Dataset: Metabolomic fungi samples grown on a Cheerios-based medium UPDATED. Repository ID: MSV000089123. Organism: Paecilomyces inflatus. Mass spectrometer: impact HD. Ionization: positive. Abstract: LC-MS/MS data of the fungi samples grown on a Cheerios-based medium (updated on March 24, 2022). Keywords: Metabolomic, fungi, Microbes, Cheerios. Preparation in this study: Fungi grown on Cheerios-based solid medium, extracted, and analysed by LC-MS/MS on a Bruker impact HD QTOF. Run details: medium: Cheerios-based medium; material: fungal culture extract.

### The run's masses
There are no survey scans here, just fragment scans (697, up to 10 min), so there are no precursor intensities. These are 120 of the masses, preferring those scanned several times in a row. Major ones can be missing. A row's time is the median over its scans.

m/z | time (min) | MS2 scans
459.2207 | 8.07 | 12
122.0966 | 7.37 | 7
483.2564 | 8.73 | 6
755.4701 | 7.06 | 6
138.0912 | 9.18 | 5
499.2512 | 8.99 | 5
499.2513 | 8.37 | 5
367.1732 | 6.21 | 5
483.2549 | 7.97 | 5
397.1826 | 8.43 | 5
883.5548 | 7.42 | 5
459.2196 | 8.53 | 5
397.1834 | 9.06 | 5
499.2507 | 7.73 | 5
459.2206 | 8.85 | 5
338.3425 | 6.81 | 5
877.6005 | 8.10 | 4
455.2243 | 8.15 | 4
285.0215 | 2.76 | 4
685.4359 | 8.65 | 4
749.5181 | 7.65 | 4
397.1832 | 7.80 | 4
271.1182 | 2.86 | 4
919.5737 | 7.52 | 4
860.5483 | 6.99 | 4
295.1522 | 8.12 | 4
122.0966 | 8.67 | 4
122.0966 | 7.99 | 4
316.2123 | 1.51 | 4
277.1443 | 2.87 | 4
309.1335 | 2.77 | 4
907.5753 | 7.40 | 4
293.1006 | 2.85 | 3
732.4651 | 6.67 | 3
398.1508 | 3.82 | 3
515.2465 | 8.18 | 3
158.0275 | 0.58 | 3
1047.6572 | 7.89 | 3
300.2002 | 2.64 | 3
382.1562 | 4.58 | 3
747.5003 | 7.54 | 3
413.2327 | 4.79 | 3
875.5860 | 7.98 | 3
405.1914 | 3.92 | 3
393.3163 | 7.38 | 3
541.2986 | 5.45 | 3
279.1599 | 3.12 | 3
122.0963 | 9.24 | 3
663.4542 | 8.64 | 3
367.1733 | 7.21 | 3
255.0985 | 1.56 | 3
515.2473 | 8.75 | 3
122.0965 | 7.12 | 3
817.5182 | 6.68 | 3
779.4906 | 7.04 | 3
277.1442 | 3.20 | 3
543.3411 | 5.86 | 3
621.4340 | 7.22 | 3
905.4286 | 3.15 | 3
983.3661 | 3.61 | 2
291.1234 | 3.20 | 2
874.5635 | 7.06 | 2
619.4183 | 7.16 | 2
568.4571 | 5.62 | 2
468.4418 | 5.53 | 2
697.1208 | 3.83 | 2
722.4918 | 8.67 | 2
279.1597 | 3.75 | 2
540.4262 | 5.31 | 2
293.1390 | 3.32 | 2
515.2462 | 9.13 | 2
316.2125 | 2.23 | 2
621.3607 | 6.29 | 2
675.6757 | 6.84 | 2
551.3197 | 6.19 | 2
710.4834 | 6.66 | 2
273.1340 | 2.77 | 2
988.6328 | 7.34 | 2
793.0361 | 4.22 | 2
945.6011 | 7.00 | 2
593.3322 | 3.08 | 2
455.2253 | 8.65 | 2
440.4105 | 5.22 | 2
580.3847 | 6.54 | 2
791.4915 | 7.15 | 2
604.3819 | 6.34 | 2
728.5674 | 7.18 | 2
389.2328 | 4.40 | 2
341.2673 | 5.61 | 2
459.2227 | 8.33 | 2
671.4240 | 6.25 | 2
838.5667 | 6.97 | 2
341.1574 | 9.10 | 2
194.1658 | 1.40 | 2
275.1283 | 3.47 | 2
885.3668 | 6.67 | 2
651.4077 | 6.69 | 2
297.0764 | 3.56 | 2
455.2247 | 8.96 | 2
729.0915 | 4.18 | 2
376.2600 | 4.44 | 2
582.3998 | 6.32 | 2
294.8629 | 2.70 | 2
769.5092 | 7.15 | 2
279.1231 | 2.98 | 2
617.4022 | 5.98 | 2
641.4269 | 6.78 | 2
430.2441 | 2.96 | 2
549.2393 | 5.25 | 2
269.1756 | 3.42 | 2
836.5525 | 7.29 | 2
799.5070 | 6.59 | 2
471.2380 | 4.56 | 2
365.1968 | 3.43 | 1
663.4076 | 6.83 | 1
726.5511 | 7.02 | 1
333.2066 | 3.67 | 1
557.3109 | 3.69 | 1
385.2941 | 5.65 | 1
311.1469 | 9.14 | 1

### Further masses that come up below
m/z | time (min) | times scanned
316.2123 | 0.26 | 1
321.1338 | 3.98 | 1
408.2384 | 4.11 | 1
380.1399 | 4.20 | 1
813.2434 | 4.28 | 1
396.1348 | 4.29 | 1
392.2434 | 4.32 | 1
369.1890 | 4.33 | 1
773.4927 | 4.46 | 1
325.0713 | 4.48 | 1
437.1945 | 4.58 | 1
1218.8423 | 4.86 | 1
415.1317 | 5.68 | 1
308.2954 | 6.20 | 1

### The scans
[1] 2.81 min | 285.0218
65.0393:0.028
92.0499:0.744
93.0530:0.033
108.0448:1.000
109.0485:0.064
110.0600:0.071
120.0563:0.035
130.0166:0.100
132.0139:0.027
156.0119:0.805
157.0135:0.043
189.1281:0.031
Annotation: Neutral formula C10H9ClN4O2S ([M+H]+); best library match Sulfachloropyridazine, SMILES Nc1ccc(S(=O)(=O)Nc2ccc(Cl)nn2)cc1.
Annotated peaks:
65.0393 = C5H5+
92.0499 = C6H6N+ (*c1ccc(N)cc1)
108.0448 = C6H6NO+
110.0600 = C6H8NO+
120.0563 = C6H6N3+
130.0166 = C4H5ClN3+ (*Nc1ccc(Cl)nn1)
156.0119 = C6H6NO2S+ (*S(=O)(=O)c1ccc(N)cc1)

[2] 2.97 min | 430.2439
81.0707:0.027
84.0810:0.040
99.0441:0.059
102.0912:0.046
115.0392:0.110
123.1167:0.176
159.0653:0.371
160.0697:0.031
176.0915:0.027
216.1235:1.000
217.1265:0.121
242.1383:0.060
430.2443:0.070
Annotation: [M+H]+ of C21H35NO8, probably COC(=O)CCC(=O)OCCN1C(C)(C)CC(OC(=O)CCC(=O)OC)CC1(C)C. (p = 0.78).
Annotated peaks:
84.0810 = C5H10N+ tetrahydropyridinium (piperidine type)
99.0441 = C5H7O2+
102.0912 = C5H12NO+
115.0392 = C5H7O3+ (*C(=O)CCC(=O)OC)
123.1167 = C9H15+
159.0653 = C7H11O4+ (*CCOC(=O)CCC(=O)OC)
216.1235 = C10H18NO4+
242.1383 = C12H20NO4+
430.2443 = C21H36NO8+ precursor
Chance of each structure for C21H35NO8 [M+H]+:
COC(=O)CCC(=O)OCCN1C(C)(C)CC(OC(=O)CCC(=O)OC)CC1(C)C 78%
none of these 22%

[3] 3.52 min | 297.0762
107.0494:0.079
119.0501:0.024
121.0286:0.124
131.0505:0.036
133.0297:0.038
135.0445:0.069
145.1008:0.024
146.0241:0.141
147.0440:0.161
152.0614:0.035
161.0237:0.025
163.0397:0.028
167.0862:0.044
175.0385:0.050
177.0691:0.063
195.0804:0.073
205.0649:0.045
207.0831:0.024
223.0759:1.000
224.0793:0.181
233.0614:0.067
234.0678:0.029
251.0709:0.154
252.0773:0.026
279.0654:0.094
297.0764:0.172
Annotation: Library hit: O=C1OC(=Cc2ccc(O)cc2)C(=O)C1c1ccc(O)cc1; C17H12O5; [M+H]+.
Annotated peaks:
107.0494 = C7H7O+
119.0501 = C8H7O+
121.0286 = C7H5O2+
133.0297 = C8H5O2+
135.0445 = C8H7O2+
147.0440 = C9H7O2+ coumaroyl acylium
161.0237 = C9H5O3+
163.0397 = C9H7O3+
167.0862 = C13H11+
175.0385 = C10H7O3+
195.0804 = C14H11O+
205.0649 = C15H9O+ (C2H4O4 lost)
223.0759 = C15H11O2+ (C2H2O3 lost)
251.0709 = C16H11O3+ (CH2O2 lost)
279.0654 = C17H11O4+ (H2O lost)
297.0764 = C17H13O5+ precursor

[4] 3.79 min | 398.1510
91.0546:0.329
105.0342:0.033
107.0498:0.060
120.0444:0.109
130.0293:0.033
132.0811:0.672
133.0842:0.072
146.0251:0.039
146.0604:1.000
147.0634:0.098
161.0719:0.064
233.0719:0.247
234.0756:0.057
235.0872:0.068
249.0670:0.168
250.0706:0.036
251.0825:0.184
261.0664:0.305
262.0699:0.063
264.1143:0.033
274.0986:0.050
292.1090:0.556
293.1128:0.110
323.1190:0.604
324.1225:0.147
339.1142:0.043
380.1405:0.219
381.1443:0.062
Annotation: [M+H]+ of C24H19N3O3, probably benzomalvin E, CN1C(=O)c2ccccc2-n2c(nc3ccccc3c2=O)C1C(O)c1ccccc1. (p = 0.72).
Annotated peaks:
91.0546 = C7H7+ benzyl/tropylium
107.0498 = C7H7O+ (*C(O)c1ccccc1)
120.0444 = C7H6NO+
132.0811 = C9H10N+
146.0604 = C9H8NO+
161.0719 = C9H9N2O+
233.0719 = C15H9N2O+
235.0872 = C15H11N2O+
249.0670 = C15H9N2O2+
251.0825 = C15H11N2O2+
261.0664 = C16H9N2O2+
274.0986 = C17H12N3O+
292.1090 = C17H14N3O2+ (*C1c2nc3ccccc3c(=O)n2-c2ccccc2C(=O)N1C)
323.1190 = C22H15N2O+ (C2H5NO2 lost)
339.1142 = C22H15N2O2+ (C2H5NO lost)
380.1405 = C24H18N3O2+ (H2O lost)
Chance of each structure for C24H19N3O3 [M+H]+:
benzomalvin E, CN1C(=O)c2ccccc2-n2c(nc3ccccc3c2=O)C1C(O)c1ccccc1 72%
none of these 28%

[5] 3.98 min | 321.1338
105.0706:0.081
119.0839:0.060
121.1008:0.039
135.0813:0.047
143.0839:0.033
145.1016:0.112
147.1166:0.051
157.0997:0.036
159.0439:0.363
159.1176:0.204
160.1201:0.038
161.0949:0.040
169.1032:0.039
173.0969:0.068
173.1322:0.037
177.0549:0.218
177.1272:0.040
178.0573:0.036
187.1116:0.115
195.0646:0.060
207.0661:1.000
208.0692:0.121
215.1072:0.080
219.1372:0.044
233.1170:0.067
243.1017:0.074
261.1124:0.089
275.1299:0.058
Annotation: [M+H]+ of C17H20O6: mycophenolic acid, COc1c(C)c2c(c(O)c1CC=C(C)CCC(=O)O)C(=O)OC2, or an isomer much like it. (p = 0.93).
Annotated peaks:
105.0706 = C8H9+
135.0813 = C9H11O+
145.1016 = C11H13+
147.1166 = C11H15+
159.0439 = C10H7O2+
159.1176 = C12H15+
173.0969 = C12H13O+
177.0549 = C10H9O3+
187.1116 = C13H15O+
207.0661 = C11H11O4+
215.1072 = C14H15O2+
233.1170 = C14H17O3+ (C3H4O3 lost)
243.1017 = C15H15O3+ (C2H6O3 lost)
261.1124 = C15H17O4+ (C2H4O2 lost)
Chance of each structure for C17H20O6 [M+H]+:
mycophenolic acid, COc1c(C)c2c(c(O)c1CC=C(C)CCC(=O)O)C(=O)OC2 44%
COc1c(C)c2c(c(O)c1CC=C(C)CCC(=O)O)CC(=O)O2 16%
COc1c(C)c2c(c(O)c1CCC1(C)CCC(=O)O1)C(=O)OC2 8%
COc1c(C)c2c(c(O)c1CC=CCCCC(=O)O)C(=O)OC2 8%
COc1c(C)c2c(c(O)c1CC=CCC(C)C(=O)O)C(=O)OC2 7%
none of these 17%

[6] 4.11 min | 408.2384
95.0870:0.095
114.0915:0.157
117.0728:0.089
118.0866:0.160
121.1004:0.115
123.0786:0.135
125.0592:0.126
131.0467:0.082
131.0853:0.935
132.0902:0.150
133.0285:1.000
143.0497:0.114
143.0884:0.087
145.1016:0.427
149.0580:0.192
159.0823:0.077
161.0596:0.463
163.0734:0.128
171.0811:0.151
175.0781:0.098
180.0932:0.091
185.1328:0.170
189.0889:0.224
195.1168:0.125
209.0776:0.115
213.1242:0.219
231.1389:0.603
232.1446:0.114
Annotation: Formula C22H33NO6, ion [M+H]+. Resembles Berkedrimane B (CC(=O)NC(C(=O)OC1CCC(C)(C)C2CC=C3C(=O)OCC3(O)C12C)C(C)C) but not peak for peak; possibly an isomer.
Annotated peaks:
114.0915 = C6H12NO+
118.0866 = C5H12NO2+
131.0853 = C10H11+
133.0285 = C8H5O2+
143.0497 = C10H7O+
145.1016 = C11H13+
161.0596 = C10H9O2+
171.0811 = C12H11O+
185.1328 = C14H17+
195.1168 = C15H15+
231.1389 = C15H19O2+

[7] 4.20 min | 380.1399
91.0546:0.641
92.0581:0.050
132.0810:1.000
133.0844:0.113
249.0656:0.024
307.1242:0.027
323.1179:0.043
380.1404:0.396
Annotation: Neutral formula C24H17N3O2 ([M+H]+); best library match Benzomalvin B, SMILES c12nc3ccccc3c(=O)n1-c1ccccc1C(=O)N(C)C2=Cc1ccccc1.
Annotated peaks:
91.0546 = C7H7+ benzyl/tropylium
132.0810 = C9H10N+
249.0656 = C15H9N2O2+
307.1242 = C22H15N2+ (C2H3NO2 lost)
323.1179 = C22H15N2O+ (C2H3NO lost)
380.1404 = C24H18N3O2+ precursor

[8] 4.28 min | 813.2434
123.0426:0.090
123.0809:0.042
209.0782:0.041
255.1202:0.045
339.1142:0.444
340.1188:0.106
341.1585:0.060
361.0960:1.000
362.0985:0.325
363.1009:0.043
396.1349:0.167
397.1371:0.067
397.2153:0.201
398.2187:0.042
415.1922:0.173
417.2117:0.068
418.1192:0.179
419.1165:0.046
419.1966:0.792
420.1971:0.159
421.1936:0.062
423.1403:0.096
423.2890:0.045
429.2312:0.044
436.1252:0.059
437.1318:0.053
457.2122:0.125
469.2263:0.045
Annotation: [2M+Na]+ of C24H17N3O3, probably CN1C(=O)c2ccccc2-n2c(nc3ccccc3c2=O)C12OC2c1ccccc1. This ion alone may not settle the call. (p = 0.78).
Annotated peaks:
123.0809 = C8H11O+
361.0960 = C22H14N2NaO2+
396.1349 = C24H18N3O3+
418.1192 = C26H16N3O3+
419.1165 = C28H16N2NaO+

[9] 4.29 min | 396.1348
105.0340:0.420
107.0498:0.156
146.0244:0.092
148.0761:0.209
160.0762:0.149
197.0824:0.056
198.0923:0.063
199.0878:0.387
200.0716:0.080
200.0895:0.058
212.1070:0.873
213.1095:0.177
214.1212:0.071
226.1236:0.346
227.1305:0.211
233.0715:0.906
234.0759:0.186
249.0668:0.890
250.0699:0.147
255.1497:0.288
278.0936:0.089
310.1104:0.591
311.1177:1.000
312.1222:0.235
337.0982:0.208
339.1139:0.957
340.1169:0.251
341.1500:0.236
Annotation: Comes out with scan 8, and together they fit one molecule, C24H17N3O3, as [2M+Na]+ there and [M+H]+ here. Without that clue: C24H17N3O3, [M+H]+: 6'-methyl-3-phenylspiro[oxirane-2,7'-quinazolino[3,2-a][1,4]benzodiazepine]-5',13'-dione or an isomer (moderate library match). CN1C(=O)c2ccccc2-n2c(nc3ccccc3c2=O)C12OC2c1ccccc1.
Annotated peaks:
105.0340 = C7H5O+
107.0498 = C7H7O+
148.0761 = C9H10NO+
233.0715 = C15H9N2O+
249.0668 = C15H9N2O2+
278.0936 = C16H12N3O2+
310.1104 = C21H14N2O+•
311.1177 = C21H15N2O+ (C3H3NO2 lost)
337.0982 = C22H13N2O2+ (C2H5NO lost)
339.1139 = C22H15N2O2+ (C2H3NO lost)

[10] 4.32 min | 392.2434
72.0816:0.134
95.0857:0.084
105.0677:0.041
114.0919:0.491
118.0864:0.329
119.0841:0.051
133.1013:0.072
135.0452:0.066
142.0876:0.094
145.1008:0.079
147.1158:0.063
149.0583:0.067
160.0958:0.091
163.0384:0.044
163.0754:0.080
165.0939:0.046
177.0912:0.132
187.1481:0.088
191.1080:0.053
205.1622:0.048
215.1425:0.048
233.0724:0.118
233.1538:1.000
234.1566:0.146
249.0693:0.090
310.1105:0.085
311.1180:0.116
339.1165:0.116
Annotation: [M+H]+ of C22H33NO5; best candidate, uncertain: Berkedrimane A, CC(=O)NC(C(=O)OC1CCC(C)(C)C2CC=C3C(=O)OCC3C12C)C(C)C. (p = 0.56). Class: Naphthofurans.
Annotated peaks:
72.0816 = C4H10N+
95.0857 = C7H11+
114.0919 = C6H12NO+
118.0864 = C5H12NO2+
133.1013 = C10H13+
135.0452 = C8H7O2+
145.1008 = C11H13+
163.0384 = C9H7O3+
163.0754 = C10H11O2+
177.0912 = C11H13O2+
187.1481 = C14H19+
191.1080 = C12H15O2+
233.1538 = C15H21O2+
Chance of each structure for C22H33NO5 [M+H]+:
Berkedrimane A, CC(=O)NC(C(=O)OC1CCC(C)(C)C2CC=C3C(=O)OCC3C12C)C(C)C 56%
none of these 44%

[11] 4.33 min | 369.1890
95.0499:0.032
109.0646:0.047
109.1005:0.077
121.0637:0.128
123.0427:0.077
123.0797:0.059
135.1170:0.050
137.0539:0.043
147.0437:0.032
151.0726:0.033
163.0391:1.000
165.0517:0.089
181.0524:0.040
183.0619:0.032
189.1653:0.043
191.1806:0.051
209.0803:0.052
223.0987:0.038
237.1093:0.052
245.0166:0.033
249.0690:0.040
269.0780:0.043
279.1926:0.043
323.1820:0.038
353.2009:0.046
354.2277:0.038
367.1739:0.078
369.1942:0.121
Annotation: Tentatively 3-Hydroxytetradecane-1,3,4-tricarboxylate, CCCCCCCCCCC(C(=O)O)C(O)(CCC(=O)O)C(=O)O or a related isomer (C17H30O7, [M+Na]+). A better scan would help confirm this. (p = 0.55).
Annotated peaks:
109.0646 = C7H9O+
109.1005 = C8H13+
135.1170 = C10H15+
163.0391 = C9H7O3+
165.0517 = C7H10NaO3+
191.1806 = C14H23+
237.1093 = C11H18NaO4+
279.1926 = C15H28NaO3+ (C2H2O4 lost)
Chance of each structure for C17H30O7 [M+Na]+:
3-Hydroxytetradecane-1,3,4-tricarboxylate, CCCCCCCCCCC(C(=O)O)C(O)(CCC(=O)O)C(=O)O 27%
2-hydroxytetradecane-1,2,3-tricarboxylic acid, CCCCCCCCCCCC(C(=O)O)C(O)(CC(=O)O)C(=O)O 9%
none of these 64%

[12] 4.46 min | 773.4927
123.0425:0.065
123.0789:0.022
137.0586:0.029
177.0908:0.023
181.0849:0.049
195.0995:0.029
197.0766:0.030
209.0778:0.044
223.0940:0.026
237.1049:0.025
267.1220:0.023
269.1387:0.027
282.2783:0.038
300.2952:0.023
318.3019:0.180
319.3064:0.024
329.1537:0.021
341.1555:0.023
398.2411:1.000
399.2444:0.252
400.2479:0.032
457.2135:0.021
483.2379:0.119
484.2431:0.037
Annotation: [2M+Na]+ of C21H33N3O3; best candidate, uncertain: CC(C)(C)C(=O)Nc1cc(NC(=O)C(C)(C)C)cc(NC(=O)C(C)(C)C)c1. This ion alone may not settle the call. (p = 0.51).
Annotated peaks:
318.3019 = C18H40NO3+

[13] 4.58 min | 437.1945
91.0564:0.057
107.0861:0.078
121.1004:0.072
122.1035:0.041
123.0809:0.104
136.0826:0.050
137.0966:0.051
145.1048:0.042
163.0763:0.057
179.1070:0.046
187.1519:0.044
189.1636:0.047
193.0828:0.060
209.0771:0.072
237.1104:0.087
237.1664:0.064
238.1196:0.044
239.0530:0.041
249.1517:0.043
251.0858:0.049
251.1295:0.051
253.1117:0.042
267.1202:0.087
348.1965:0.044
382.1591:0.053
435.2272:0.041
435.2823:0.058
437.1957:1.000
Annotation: [M+Na]+ of C24H30O6; best candidate, uncertain: Eplerenone, COC(=O)C1CC2=CC(=O)CCC2(C)C23OC2CC2(C)C(CCC24CCC(=O)O4)C13.

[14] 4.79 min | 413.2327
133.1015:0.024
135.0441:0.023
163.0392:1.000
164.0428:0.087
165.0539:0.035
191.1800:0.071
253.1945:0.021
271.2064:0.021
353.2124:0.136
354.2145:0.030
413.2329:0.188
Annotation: Tentatively Stachybotrysin B, CC(=O)OC1CCC2(C)C(CCC(C)C23Cc2c(O)cc(CO)c(C=O)c2O3)C1(C)C or a related isomer (C25H34O6, [M+H-H2O]+). (p = 0.61).
Annotated peaks:
163.0392 = C9H7O3+
191.1800 = C14H23+
353.2124 = C23H29O3+ (C2H4O2 lost)
413.2329 = C25H33O5+ precursor
Chance of each structure for C25H34O6 [M+H-H2O]+:
Stachybotrysin B, CC(=O)OC1CCC2(C)C(CCC(C)C23Cc2c(O)cc(CO)c(C=O)c2O3)C1(C)C 6%
Myrothecisin C, CC(=O)OC1CC=C2C(CCC(C)C2(C)Cc2c(O)cc(CO)c(C=O)c2O)C1(C)C 5%
none of these 89%

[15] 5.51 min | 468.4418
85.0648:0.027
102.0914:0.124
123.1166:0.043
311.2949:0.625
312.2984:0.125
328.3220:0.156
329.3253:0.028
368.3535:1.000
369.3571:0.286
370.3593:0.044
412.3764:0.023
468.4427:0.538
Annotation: Tentatively CCCCCCCCCCCCCCCCCC(=O)OCCN1C(C)(C)CC(O)CC1(C)C or a related isomer (C29H57NO3, [M+H]+). (p = 0.63).
Annotated peaks:
102.0914 = C5H12NO+
123.1166 = C9H15+
311.2949 = C20H39O2+
328.3220 = C20H42NO2+
368.3535 = C23H46NO2+
468.4427 = C29H58NO3+ precursor

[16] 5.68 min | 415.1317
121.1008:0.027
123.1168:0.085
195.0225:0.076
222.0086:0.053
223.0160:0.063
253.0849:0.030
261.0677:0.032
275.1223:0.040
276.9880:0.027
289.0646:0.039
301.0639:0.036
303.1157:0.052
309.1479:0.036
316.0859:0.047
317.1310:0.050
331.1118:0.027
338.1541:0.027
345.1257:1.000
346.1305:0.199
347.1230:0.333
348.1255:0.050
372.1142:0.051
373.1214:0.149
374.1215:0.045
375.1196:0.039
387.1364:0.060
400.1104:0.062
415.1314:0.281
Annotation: Tentatively Rubrorotiorin, CCC(C)C=C(C)C=CC1=CC2=C(Cl)C(=O)C3(C)OC(=O)C(C(C)=O)=C3C2=CO1 or a related isomer (C23H23ClO5, [M+H]+). (p = 0.50).
Annotated peaks:
123.1168 = C9H15+
223.0160 = C11H8ClO3+
303.1157 = C18H20ClO2+
317.1310 = C19H22ClO2+ (C4H2O3 lost)
345.1257 = C20H22ClO3+ (C3H2O2 lost)
373.1214 = C21H22ClO4+ (C2H2O lost)
387.1364 = C22H24ClO4+ (CO lost)
415.1314 = C23H24ClO5+ precursor
Chance of each structure for C23H23ClO5 [M+H]+:
Rubrorotiorin, CCC(C)C=C(C)C=CC1=CC2=C(Cl)C(=O)C3(C)OC(=O)C(C(C)=O)=C3C2=CO1 35%
CCC(C)C=C(C)C=CC1=CC2=C(Cl)C3=C(C(C)=O)C(=O)OC3(C)C(=O)C2=CO1 16%
none of these 49%

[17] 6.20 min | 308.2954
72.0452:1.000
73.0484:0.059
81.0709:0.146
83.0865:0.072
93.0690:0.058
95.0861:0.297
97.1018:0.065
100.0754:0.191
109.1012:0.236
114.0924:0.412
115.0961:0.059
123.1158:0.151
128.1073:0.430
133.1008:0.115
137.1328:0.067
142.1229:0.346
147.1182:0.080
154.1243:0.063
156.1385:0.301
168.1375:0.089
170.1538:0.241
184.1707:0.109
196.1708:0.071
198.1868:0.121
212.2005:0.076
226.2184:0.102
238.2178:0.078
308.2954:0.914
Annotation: Tentatively the lipid FA 18:2 amide of dimethylamine (C20H37NO, [M+H]+). (p = 0.59).
Annotated peaks:
72.0452 = C3H6NO+
81.0709 = C6H9+
83.0865 = C6H11+
95.0861 = C7H11+
97.1018 = C7H13+
100.0754 = C5H10NO+
109.1012 = C8H13+
114.0924 = C6H12NO+
128.1073 = C7H14NO+
133.1008 = C10H13+
137.1328 = C10H17+
142.1229 = C8H16NO+
156.1385 = C9H18NO+
170.1538 = C10H20NO+
184.1707 = C11H22NO+
196.1708 = C12H22NO+
212.2005 = C13H26NO+ (C7H12 lost)
238.2178 = C15H28NO+ (C5H10 lost)
308.2954 = C20H38NO+ precursor

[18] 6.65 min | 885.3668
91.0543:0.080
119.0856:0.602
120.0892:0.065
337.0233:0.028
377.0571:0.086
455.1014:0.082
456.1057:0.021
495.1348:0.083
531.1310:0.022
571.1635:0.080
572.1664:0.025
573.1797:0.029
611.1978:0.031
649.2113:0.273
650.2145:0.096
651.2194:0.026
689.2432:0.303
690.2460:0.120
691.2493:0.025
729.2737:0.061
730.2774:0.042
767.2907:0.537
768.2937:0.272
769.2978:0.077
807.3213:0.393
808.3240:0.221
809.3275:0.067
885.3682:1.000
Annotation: [M+H]+ of C53H58O8P2; best candidate, uncertain: CC(C)(c1ccccc1)c1ccc(OP2(=O)OCC3(CO2)COP(=O)(Oc2ccc(C(C)(C)c4ccccc4)cc2C(C)(C)c2ccccc2)OC3)c(C(C)(C)c2ccccc2)c1. (p = 0.55).
Annotated peaks:
91.0543 = C7H7+
119.0856 = C9H11+
337.0233 = C11H15O8P2+
455.1014 = C20H25O8P2+
571.1635 = C29H33O8P2+
573.1797 = C29H35O8P2+
649.2113 = C35H39O8P2+
689.2432 = C38H43O8P2+
729.2737 = C41H47O8P2+
768.2937 = C51H46O3P2+•
807.3213 = C47H53O8P2+ (C6H6 lost)
885.3682 = C53H59O8P2+ precursor
Chance of each structure for C53H58O8P2 [M+H]+:
CC(C)(c1ccccc1)c1ccc(OP2(=O)OCC3(CO2)COP(=O)(Oc2ccc(C(C)(C)c4ccccc4)cc2C(C)(C)c2ccccc2)OC3)c(C(C)(C)c2ccccc2)c1 55%
none of these 45%

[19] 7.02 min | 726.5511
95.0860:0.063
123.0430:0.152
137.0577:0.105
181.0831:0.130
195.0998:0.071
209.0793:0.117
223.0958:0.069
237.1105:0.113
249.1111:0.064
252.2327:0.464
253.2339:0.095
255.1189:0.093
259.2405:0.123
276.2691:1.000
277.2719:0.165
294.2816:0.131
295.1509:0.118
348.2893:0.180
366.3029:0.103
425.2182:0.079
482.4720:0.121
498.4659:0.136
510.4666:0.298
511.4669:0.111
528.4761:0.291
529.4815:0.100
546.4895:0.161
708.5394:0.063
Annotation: Likely the lipid HexCer 35:3;O3 (C41H75NO9, [M+H]+). (p = 0.86).
Annotated peaks:
95.0860 = C7H11+
252.2327 = C16H30NO+
276.2691 = C19H34N+
348.2893 = C22H38NO2+
482.4720 = C34H60N+
546.4895 = C35H64NO3+

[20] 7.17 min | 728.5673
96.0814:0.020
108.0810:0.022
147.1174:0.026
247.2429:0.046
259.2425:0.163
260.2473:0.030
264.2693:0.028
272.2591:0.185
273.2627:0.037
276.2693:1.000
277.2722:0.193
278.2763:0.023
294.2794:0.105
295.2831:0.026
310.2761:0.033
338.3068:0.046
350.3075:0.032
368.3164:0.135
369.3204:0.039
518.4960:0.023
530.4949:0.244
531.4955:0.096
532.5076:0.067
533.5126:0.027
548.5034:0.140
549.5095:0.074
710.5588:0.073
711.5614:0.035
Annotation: [M+H]+ of HexCer 35:2;O3, C41H77NO9. (p = 0.96).
Annotated peaks:
247.2429 = C18H31+
259.2425 = C19H31+
272.2591 = C16H34NO2+
276.2693 = C19H34N+
294.2794 = C19H36NO+
338.3068 = C21H40NO2+
368.3164 = C22H42NO3+
530.4949 = C35H64NO2+
548.5034 = C35H66NO3+
710.5588 = C41H76NO8+ (H2O lost)

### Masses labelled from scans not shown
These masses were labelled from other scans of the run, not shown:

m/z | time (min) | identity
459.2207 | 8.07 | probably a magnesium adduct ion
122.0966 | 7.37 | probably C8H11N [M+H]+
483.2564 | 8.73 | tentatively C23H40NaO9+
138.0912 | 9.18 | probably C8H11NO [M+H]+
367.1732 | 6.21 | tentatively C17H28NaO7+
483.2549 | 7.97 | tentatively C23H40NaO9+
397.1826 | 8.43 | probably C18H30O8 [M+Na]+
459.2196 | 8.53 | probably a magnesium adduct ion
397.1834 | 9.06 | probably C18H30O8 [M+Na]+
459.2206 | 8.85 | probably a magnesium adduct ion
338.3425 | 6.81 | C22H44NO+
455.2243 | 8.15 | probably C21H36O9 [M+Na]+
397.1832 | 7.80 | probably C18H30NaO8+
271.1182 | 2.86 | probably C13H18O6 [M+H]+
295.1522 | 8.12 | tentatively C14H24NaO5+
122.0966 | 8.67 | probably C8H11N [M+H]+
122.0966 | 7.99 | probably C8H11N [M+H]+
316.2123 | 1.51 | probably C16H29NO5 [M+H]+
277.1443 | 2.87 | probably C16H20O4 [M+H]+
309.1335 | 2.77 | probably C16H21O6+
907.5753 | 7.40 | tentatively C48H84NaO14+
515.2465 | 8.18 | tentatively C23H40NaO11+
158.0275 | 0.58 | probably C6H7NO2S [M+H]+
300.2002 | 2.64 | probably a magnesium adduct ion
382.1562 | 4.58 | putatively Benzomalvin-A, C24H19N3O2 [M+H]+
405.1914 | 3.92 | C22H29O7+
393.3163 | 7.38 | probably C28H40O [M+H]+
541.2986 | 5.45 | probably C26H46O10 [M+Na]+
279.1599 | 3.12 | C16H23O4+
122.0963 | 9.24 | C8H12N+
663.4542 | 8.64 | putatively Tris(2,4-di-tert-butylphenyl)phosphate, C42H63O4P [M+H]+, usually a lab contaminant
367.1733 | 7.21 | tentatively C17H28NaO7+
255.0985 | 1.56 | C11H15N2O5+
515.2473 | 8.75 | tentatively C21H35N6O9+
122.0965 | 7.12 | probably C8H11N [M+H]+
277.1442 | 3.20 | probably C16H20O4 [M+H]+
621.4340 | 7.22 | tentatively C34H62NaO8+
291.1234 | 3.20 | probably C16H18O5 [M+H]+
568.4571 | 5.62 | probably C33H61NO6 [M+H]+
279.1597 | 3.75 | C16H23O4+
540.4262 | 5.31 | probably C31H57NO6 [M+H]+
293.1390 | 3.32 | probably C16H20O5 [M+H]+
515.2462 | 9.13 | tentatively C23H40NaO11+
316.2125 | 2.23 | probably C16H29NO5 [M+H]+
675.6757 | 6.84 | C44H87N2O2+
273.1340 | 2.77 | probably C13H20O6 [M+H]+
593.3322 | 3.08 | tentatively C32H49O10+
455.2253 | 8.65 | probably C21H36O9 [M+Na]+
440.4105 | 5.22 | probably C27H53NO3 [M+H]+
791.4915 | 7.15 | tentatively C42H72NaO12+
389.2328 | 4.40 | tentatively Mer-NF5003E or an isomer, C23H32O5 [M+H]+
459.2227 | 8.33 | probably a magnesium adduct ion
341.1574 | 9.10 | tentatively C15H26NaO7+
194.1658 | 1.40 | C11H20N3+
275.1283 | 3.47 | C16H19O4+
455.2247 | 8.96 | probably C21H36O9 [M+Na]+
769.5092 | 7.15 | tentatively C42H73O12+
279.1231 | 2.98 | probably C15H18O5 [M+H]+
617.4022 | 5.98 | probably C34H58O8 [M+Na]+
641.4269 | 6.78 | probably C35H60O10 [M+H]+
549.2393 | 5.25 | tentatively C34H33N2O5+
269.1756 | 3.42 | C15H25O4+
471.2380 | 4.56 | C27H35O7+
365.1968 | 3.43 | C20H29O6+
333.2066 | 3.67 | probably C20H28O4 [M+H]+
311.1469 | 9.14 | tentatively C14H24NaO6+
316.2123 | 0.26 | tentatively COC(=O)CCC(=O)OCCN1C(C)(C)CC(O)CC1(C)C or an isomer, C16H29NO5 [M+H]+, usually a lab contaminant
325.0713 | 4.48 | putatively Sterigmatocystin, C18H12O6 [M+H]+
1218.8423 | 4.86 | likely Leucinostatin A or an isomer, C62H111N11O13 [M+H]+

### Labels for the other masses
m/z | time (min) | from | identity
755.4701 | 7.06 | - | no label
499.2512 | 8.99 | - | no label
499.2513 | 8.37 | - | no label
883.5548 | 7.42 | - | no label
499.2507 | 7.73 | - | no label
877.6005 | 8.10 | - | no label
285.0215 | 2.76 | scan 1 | putatively Sulfachloropyridazine, C10H9ClN4O2S [M+H]+, often an added standard
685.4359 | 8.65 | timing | probably [M+Na]+ of the molecule that gives 663.4542 (putatively Tris(2,4-di-tert-butylphenyl)phosphate), usually a lab contaminant
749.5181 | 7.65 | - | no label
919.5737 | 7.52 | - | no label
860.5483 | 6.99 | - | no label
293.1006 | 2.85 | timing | probably [M+Na]+ of the molecule that gives 271.1182 (C13H18O6)
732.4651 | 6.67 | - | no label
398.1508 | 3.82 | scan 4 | likely benzomalvin E, C24H19N3O3 [M+H]+
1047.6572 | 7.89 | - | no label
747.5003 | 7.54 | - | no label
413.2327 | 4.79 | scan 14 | tentatively Stachybotrysin B or an isomer, C25H34O6 [M+H-H2O]+
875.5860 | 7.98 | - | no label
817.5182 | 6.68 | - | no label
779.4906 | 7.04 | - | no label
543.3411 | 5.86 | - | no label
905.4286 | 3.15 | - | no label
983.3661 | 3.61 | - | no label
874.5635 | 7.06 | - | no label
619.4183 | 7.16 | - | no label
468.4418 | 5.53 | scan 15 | tentatively CCCCCCCCCCCCCCCCCC(=O)OCCN1C(C)(C)CC(O)CC1(C)C or an isomer, C29H57NO3 [M+H]+, usually a lab contaminant
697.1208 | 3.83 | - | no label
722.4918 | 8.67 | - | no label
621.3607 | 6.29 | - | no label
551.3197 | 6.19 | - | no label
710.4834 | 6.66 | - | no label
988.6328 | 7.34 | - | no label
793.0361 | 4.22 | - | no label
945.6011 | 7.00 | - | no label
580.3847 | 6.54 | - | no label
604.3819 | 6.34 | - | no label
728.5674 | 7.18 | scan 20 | HexCer 35:2;O3, C41H77NO9 [M+H]+
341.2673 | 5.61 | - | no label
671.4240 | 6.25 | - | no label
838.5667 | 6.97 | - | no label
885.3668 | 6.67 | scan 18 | tentatively CC(C)(c1ccccc1)c1ccc(OP2(=O)OCC3(CO2)COP(=O)(Oc2ccc(C(C)(C)c4ccccc4)cc2C(C)(C)c2ccccc2)OC3)c(C(C)(C)c2ccccc2)c1, C53H58O8P2 [M+H]+, usually a lab contaminant
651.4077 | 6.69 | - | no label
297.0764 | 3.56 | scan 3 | putatively O=C1OC(=Cc2ccc(O)cc2)C(=O)C1c1ccc(O)cc1, C17H12O5 [M+H]+
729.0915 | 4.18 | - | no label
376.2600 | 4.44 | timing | probably [M+H]+ of the molecule that gives 773.4927 (C21H33N3O3), usually a lab contaminant
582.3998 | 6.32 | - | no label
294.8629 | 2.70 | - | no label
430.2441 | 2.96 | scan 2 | likely COC(=O)CCC(=O)OCCN1C(C)(C)CC(OC(=O)CCC(=O)OC)CC1(C)C, C21H35NO8 [M+H]+, usually a lab contaminant
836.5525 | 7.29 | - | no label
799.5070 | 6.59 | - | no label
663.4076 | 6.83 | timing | probably [M+Na]+ of the molecule that gives 641.4269 (C35H60O10)
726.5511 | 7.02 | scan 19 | likely HexCer 35:3;O3, C41H75NO9 [M+H]+
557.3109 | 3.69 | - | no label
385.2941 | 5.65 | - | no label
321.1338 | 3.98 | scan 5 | mycophenolic acid or an isomer, C17H20O6 [M+H]+
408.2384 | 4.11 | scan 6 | tentatively Berkedrimane B or an isomer, C22H33NO6 [M+H]+
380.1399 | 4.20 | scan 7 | putatively Benzomalvin B, C24H17N3O2 [M+H]+
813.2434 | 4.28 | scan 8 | likely CN1C(=O)c2ccccc2-n2c(nc3ccccc3c2=O)C12OC2c1ccccc1, C24H17N3O3 [2M+Na]+
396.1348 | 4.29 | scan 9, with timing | tentatively 6'-methyl-3-phenylspiro[oxirane-2,7'-quinazolino[3,2-a][1,4]benzodiazepine]-5',13'-dione or an isomer, C24H17N3O3 [M+H]+, though it may just be [M+H]+ of the molecule that gives 813.2434 (C24H17N3O3)
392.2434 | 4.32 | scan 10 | tentatively Berkedrimane A, C22H33NO5 [M+H]+
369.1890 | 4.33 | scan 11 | tentatively 3-Hydroxytetradecane-1,3,4-tricarboxylate or an isomer, C17H30O7 [M+Na]+
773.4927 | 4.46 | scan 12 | tentatively CC(C)(C)C(=O)Nc1cc(NC(=O)C(C)(C)C)cc(NC(=O)C(C)(C)C)c1, C21H33N3O3 [2M+Na]+, usually a lab contaminant
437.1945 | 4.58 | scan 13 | tentatively Eplerenone, C24H30O6 [M+Na]+
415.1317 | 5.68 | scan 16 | tentatively Rubrorotiorin or an isomer, C23H23ClO5 [M+H]+
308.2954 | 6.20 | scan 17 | tentatively FA 18:2 amide of dimethylamine, C20H37NO [M+H]+

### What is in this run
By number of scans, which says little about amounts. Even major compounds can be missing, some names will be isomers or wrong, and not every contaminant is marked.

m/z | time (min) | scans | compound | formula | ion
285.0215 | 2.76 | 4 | putatively Sulfachloropyridazine, often an added standard | C10H9ClN4O2S | [M+H]+
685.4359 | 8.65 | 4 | putatively Tris(2,4-di-tert-butylphenyl)phosphate, usually a lab contaminant | C42H63O4P | probably [M+Na]+
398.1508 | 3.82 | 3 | likely benzomalvin E | C24H19N3O3 | [M+H]+
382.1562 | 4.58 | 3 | putatively Benzomalvin-A | C24H19N3O2 | [M+H]+
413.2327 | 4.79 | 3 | tentatively Stachybotrysin B or an isomer | C25H34O6 | [M+H-H2O]+
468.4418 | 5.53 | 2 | tentatively CCCCCCCCCCCCCCCCCC(=O)OCCN1C(C)(C)CC(O)CC1(C)C or an isomer, usually a lab contaminant | C29H57NO3 | [M+H]+
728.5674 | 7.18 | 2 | HexCer 35:2;O3 | C41H77NO9 | [M+H]+
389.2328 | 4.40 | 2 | tentatively Mer-NF5003E or an isomer | C23H32O5 | [M+H]+
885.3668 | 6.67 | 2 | tentatively CC(C)(c1ccccc1)c1ccc(OP2(=O)OCC3(CO2)COP(=O)(Oc2ccc(C(C)(C)c4ccccc4)cc2C(C)(C)c2ccccc2)OC3)c(C(C)(C)c2ccccc2)c1, usually a lab contaminant | C53H58O8P2 | [M+H]+
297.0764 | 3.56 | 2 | putatively O=C1OC(=Cc2ccc(O)cc2)C(=O)C1c1ccc(O)cc1 | C17H12O5 | [M+H]+
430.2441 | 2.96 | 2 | likely COC(=O)CCC(=O)OCCN1C(C)(C)CC(OC(=O)CCC(=O)OC)CC1(C)C, usually a lab contaminant | C21H35NO8 | [M+H]+
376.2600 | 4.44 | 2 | tentatively CC(C)(C)C(=O)Nc1cc(NC(=O)C(C)(C)C)cc(NC(=O)C(C)(C)C)c1, usually a lab contaminant | C21H33N3O3 | probably [M+H]+
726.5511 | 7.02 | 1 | likely HexCer 35:3;O3 | C41H75NO9 | [M+H]+
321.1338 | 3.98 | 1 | mycophenolic acid or an isomer | C17H20O6 | [M+H]+
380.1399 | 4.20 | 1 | putatively Benzomalvin B | C24H17N3O2 | [M+H]+
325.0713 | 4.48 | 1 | putatively Sterigmatocystin | C18H12O6 | [M+H]+
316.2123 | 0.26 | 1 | tentatively COC(=O)CCC(=O)OCCN1C(C)(C)CC(O)CC1(C)C or an isomer, usually a lab contaminant | C16H29NO5 | [M+H]+
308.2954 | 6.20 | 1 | tentatively FA 18:2 amide of dimethylamine | C20H37NO | [M+H]+
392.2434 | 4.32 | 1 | tentatively Berkedrimane A | C22H33NO5 | [M+H]+
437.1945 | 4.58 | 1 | tentatively Eplerenone | C24H30O6 | [M+Na]+
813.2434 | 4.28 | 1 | likely CN1C(=O)c2ccccc2-n2c(nc3ccccc3c2=O)C12OC2c1ccccc1 | C24H17N3O3 | [2M+Na]+
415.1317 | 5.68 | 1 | tentatively Rubrorotiorin or an isomer | C23H23ClO5 | [M+H]+
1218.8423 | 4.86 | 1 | likely Leucinostatin A or an isomer | C62H111N11O13 | [M+H]+
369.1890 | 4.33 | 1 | tentatively 3-Hydroxytetradecane-1,3,4-tricarboxylate or an isomer | C17H30O7 | [M+Na]+
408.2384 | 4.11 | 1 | tentatively Berkedrimane B or an isomer | C22H33NO6 | [M+H]+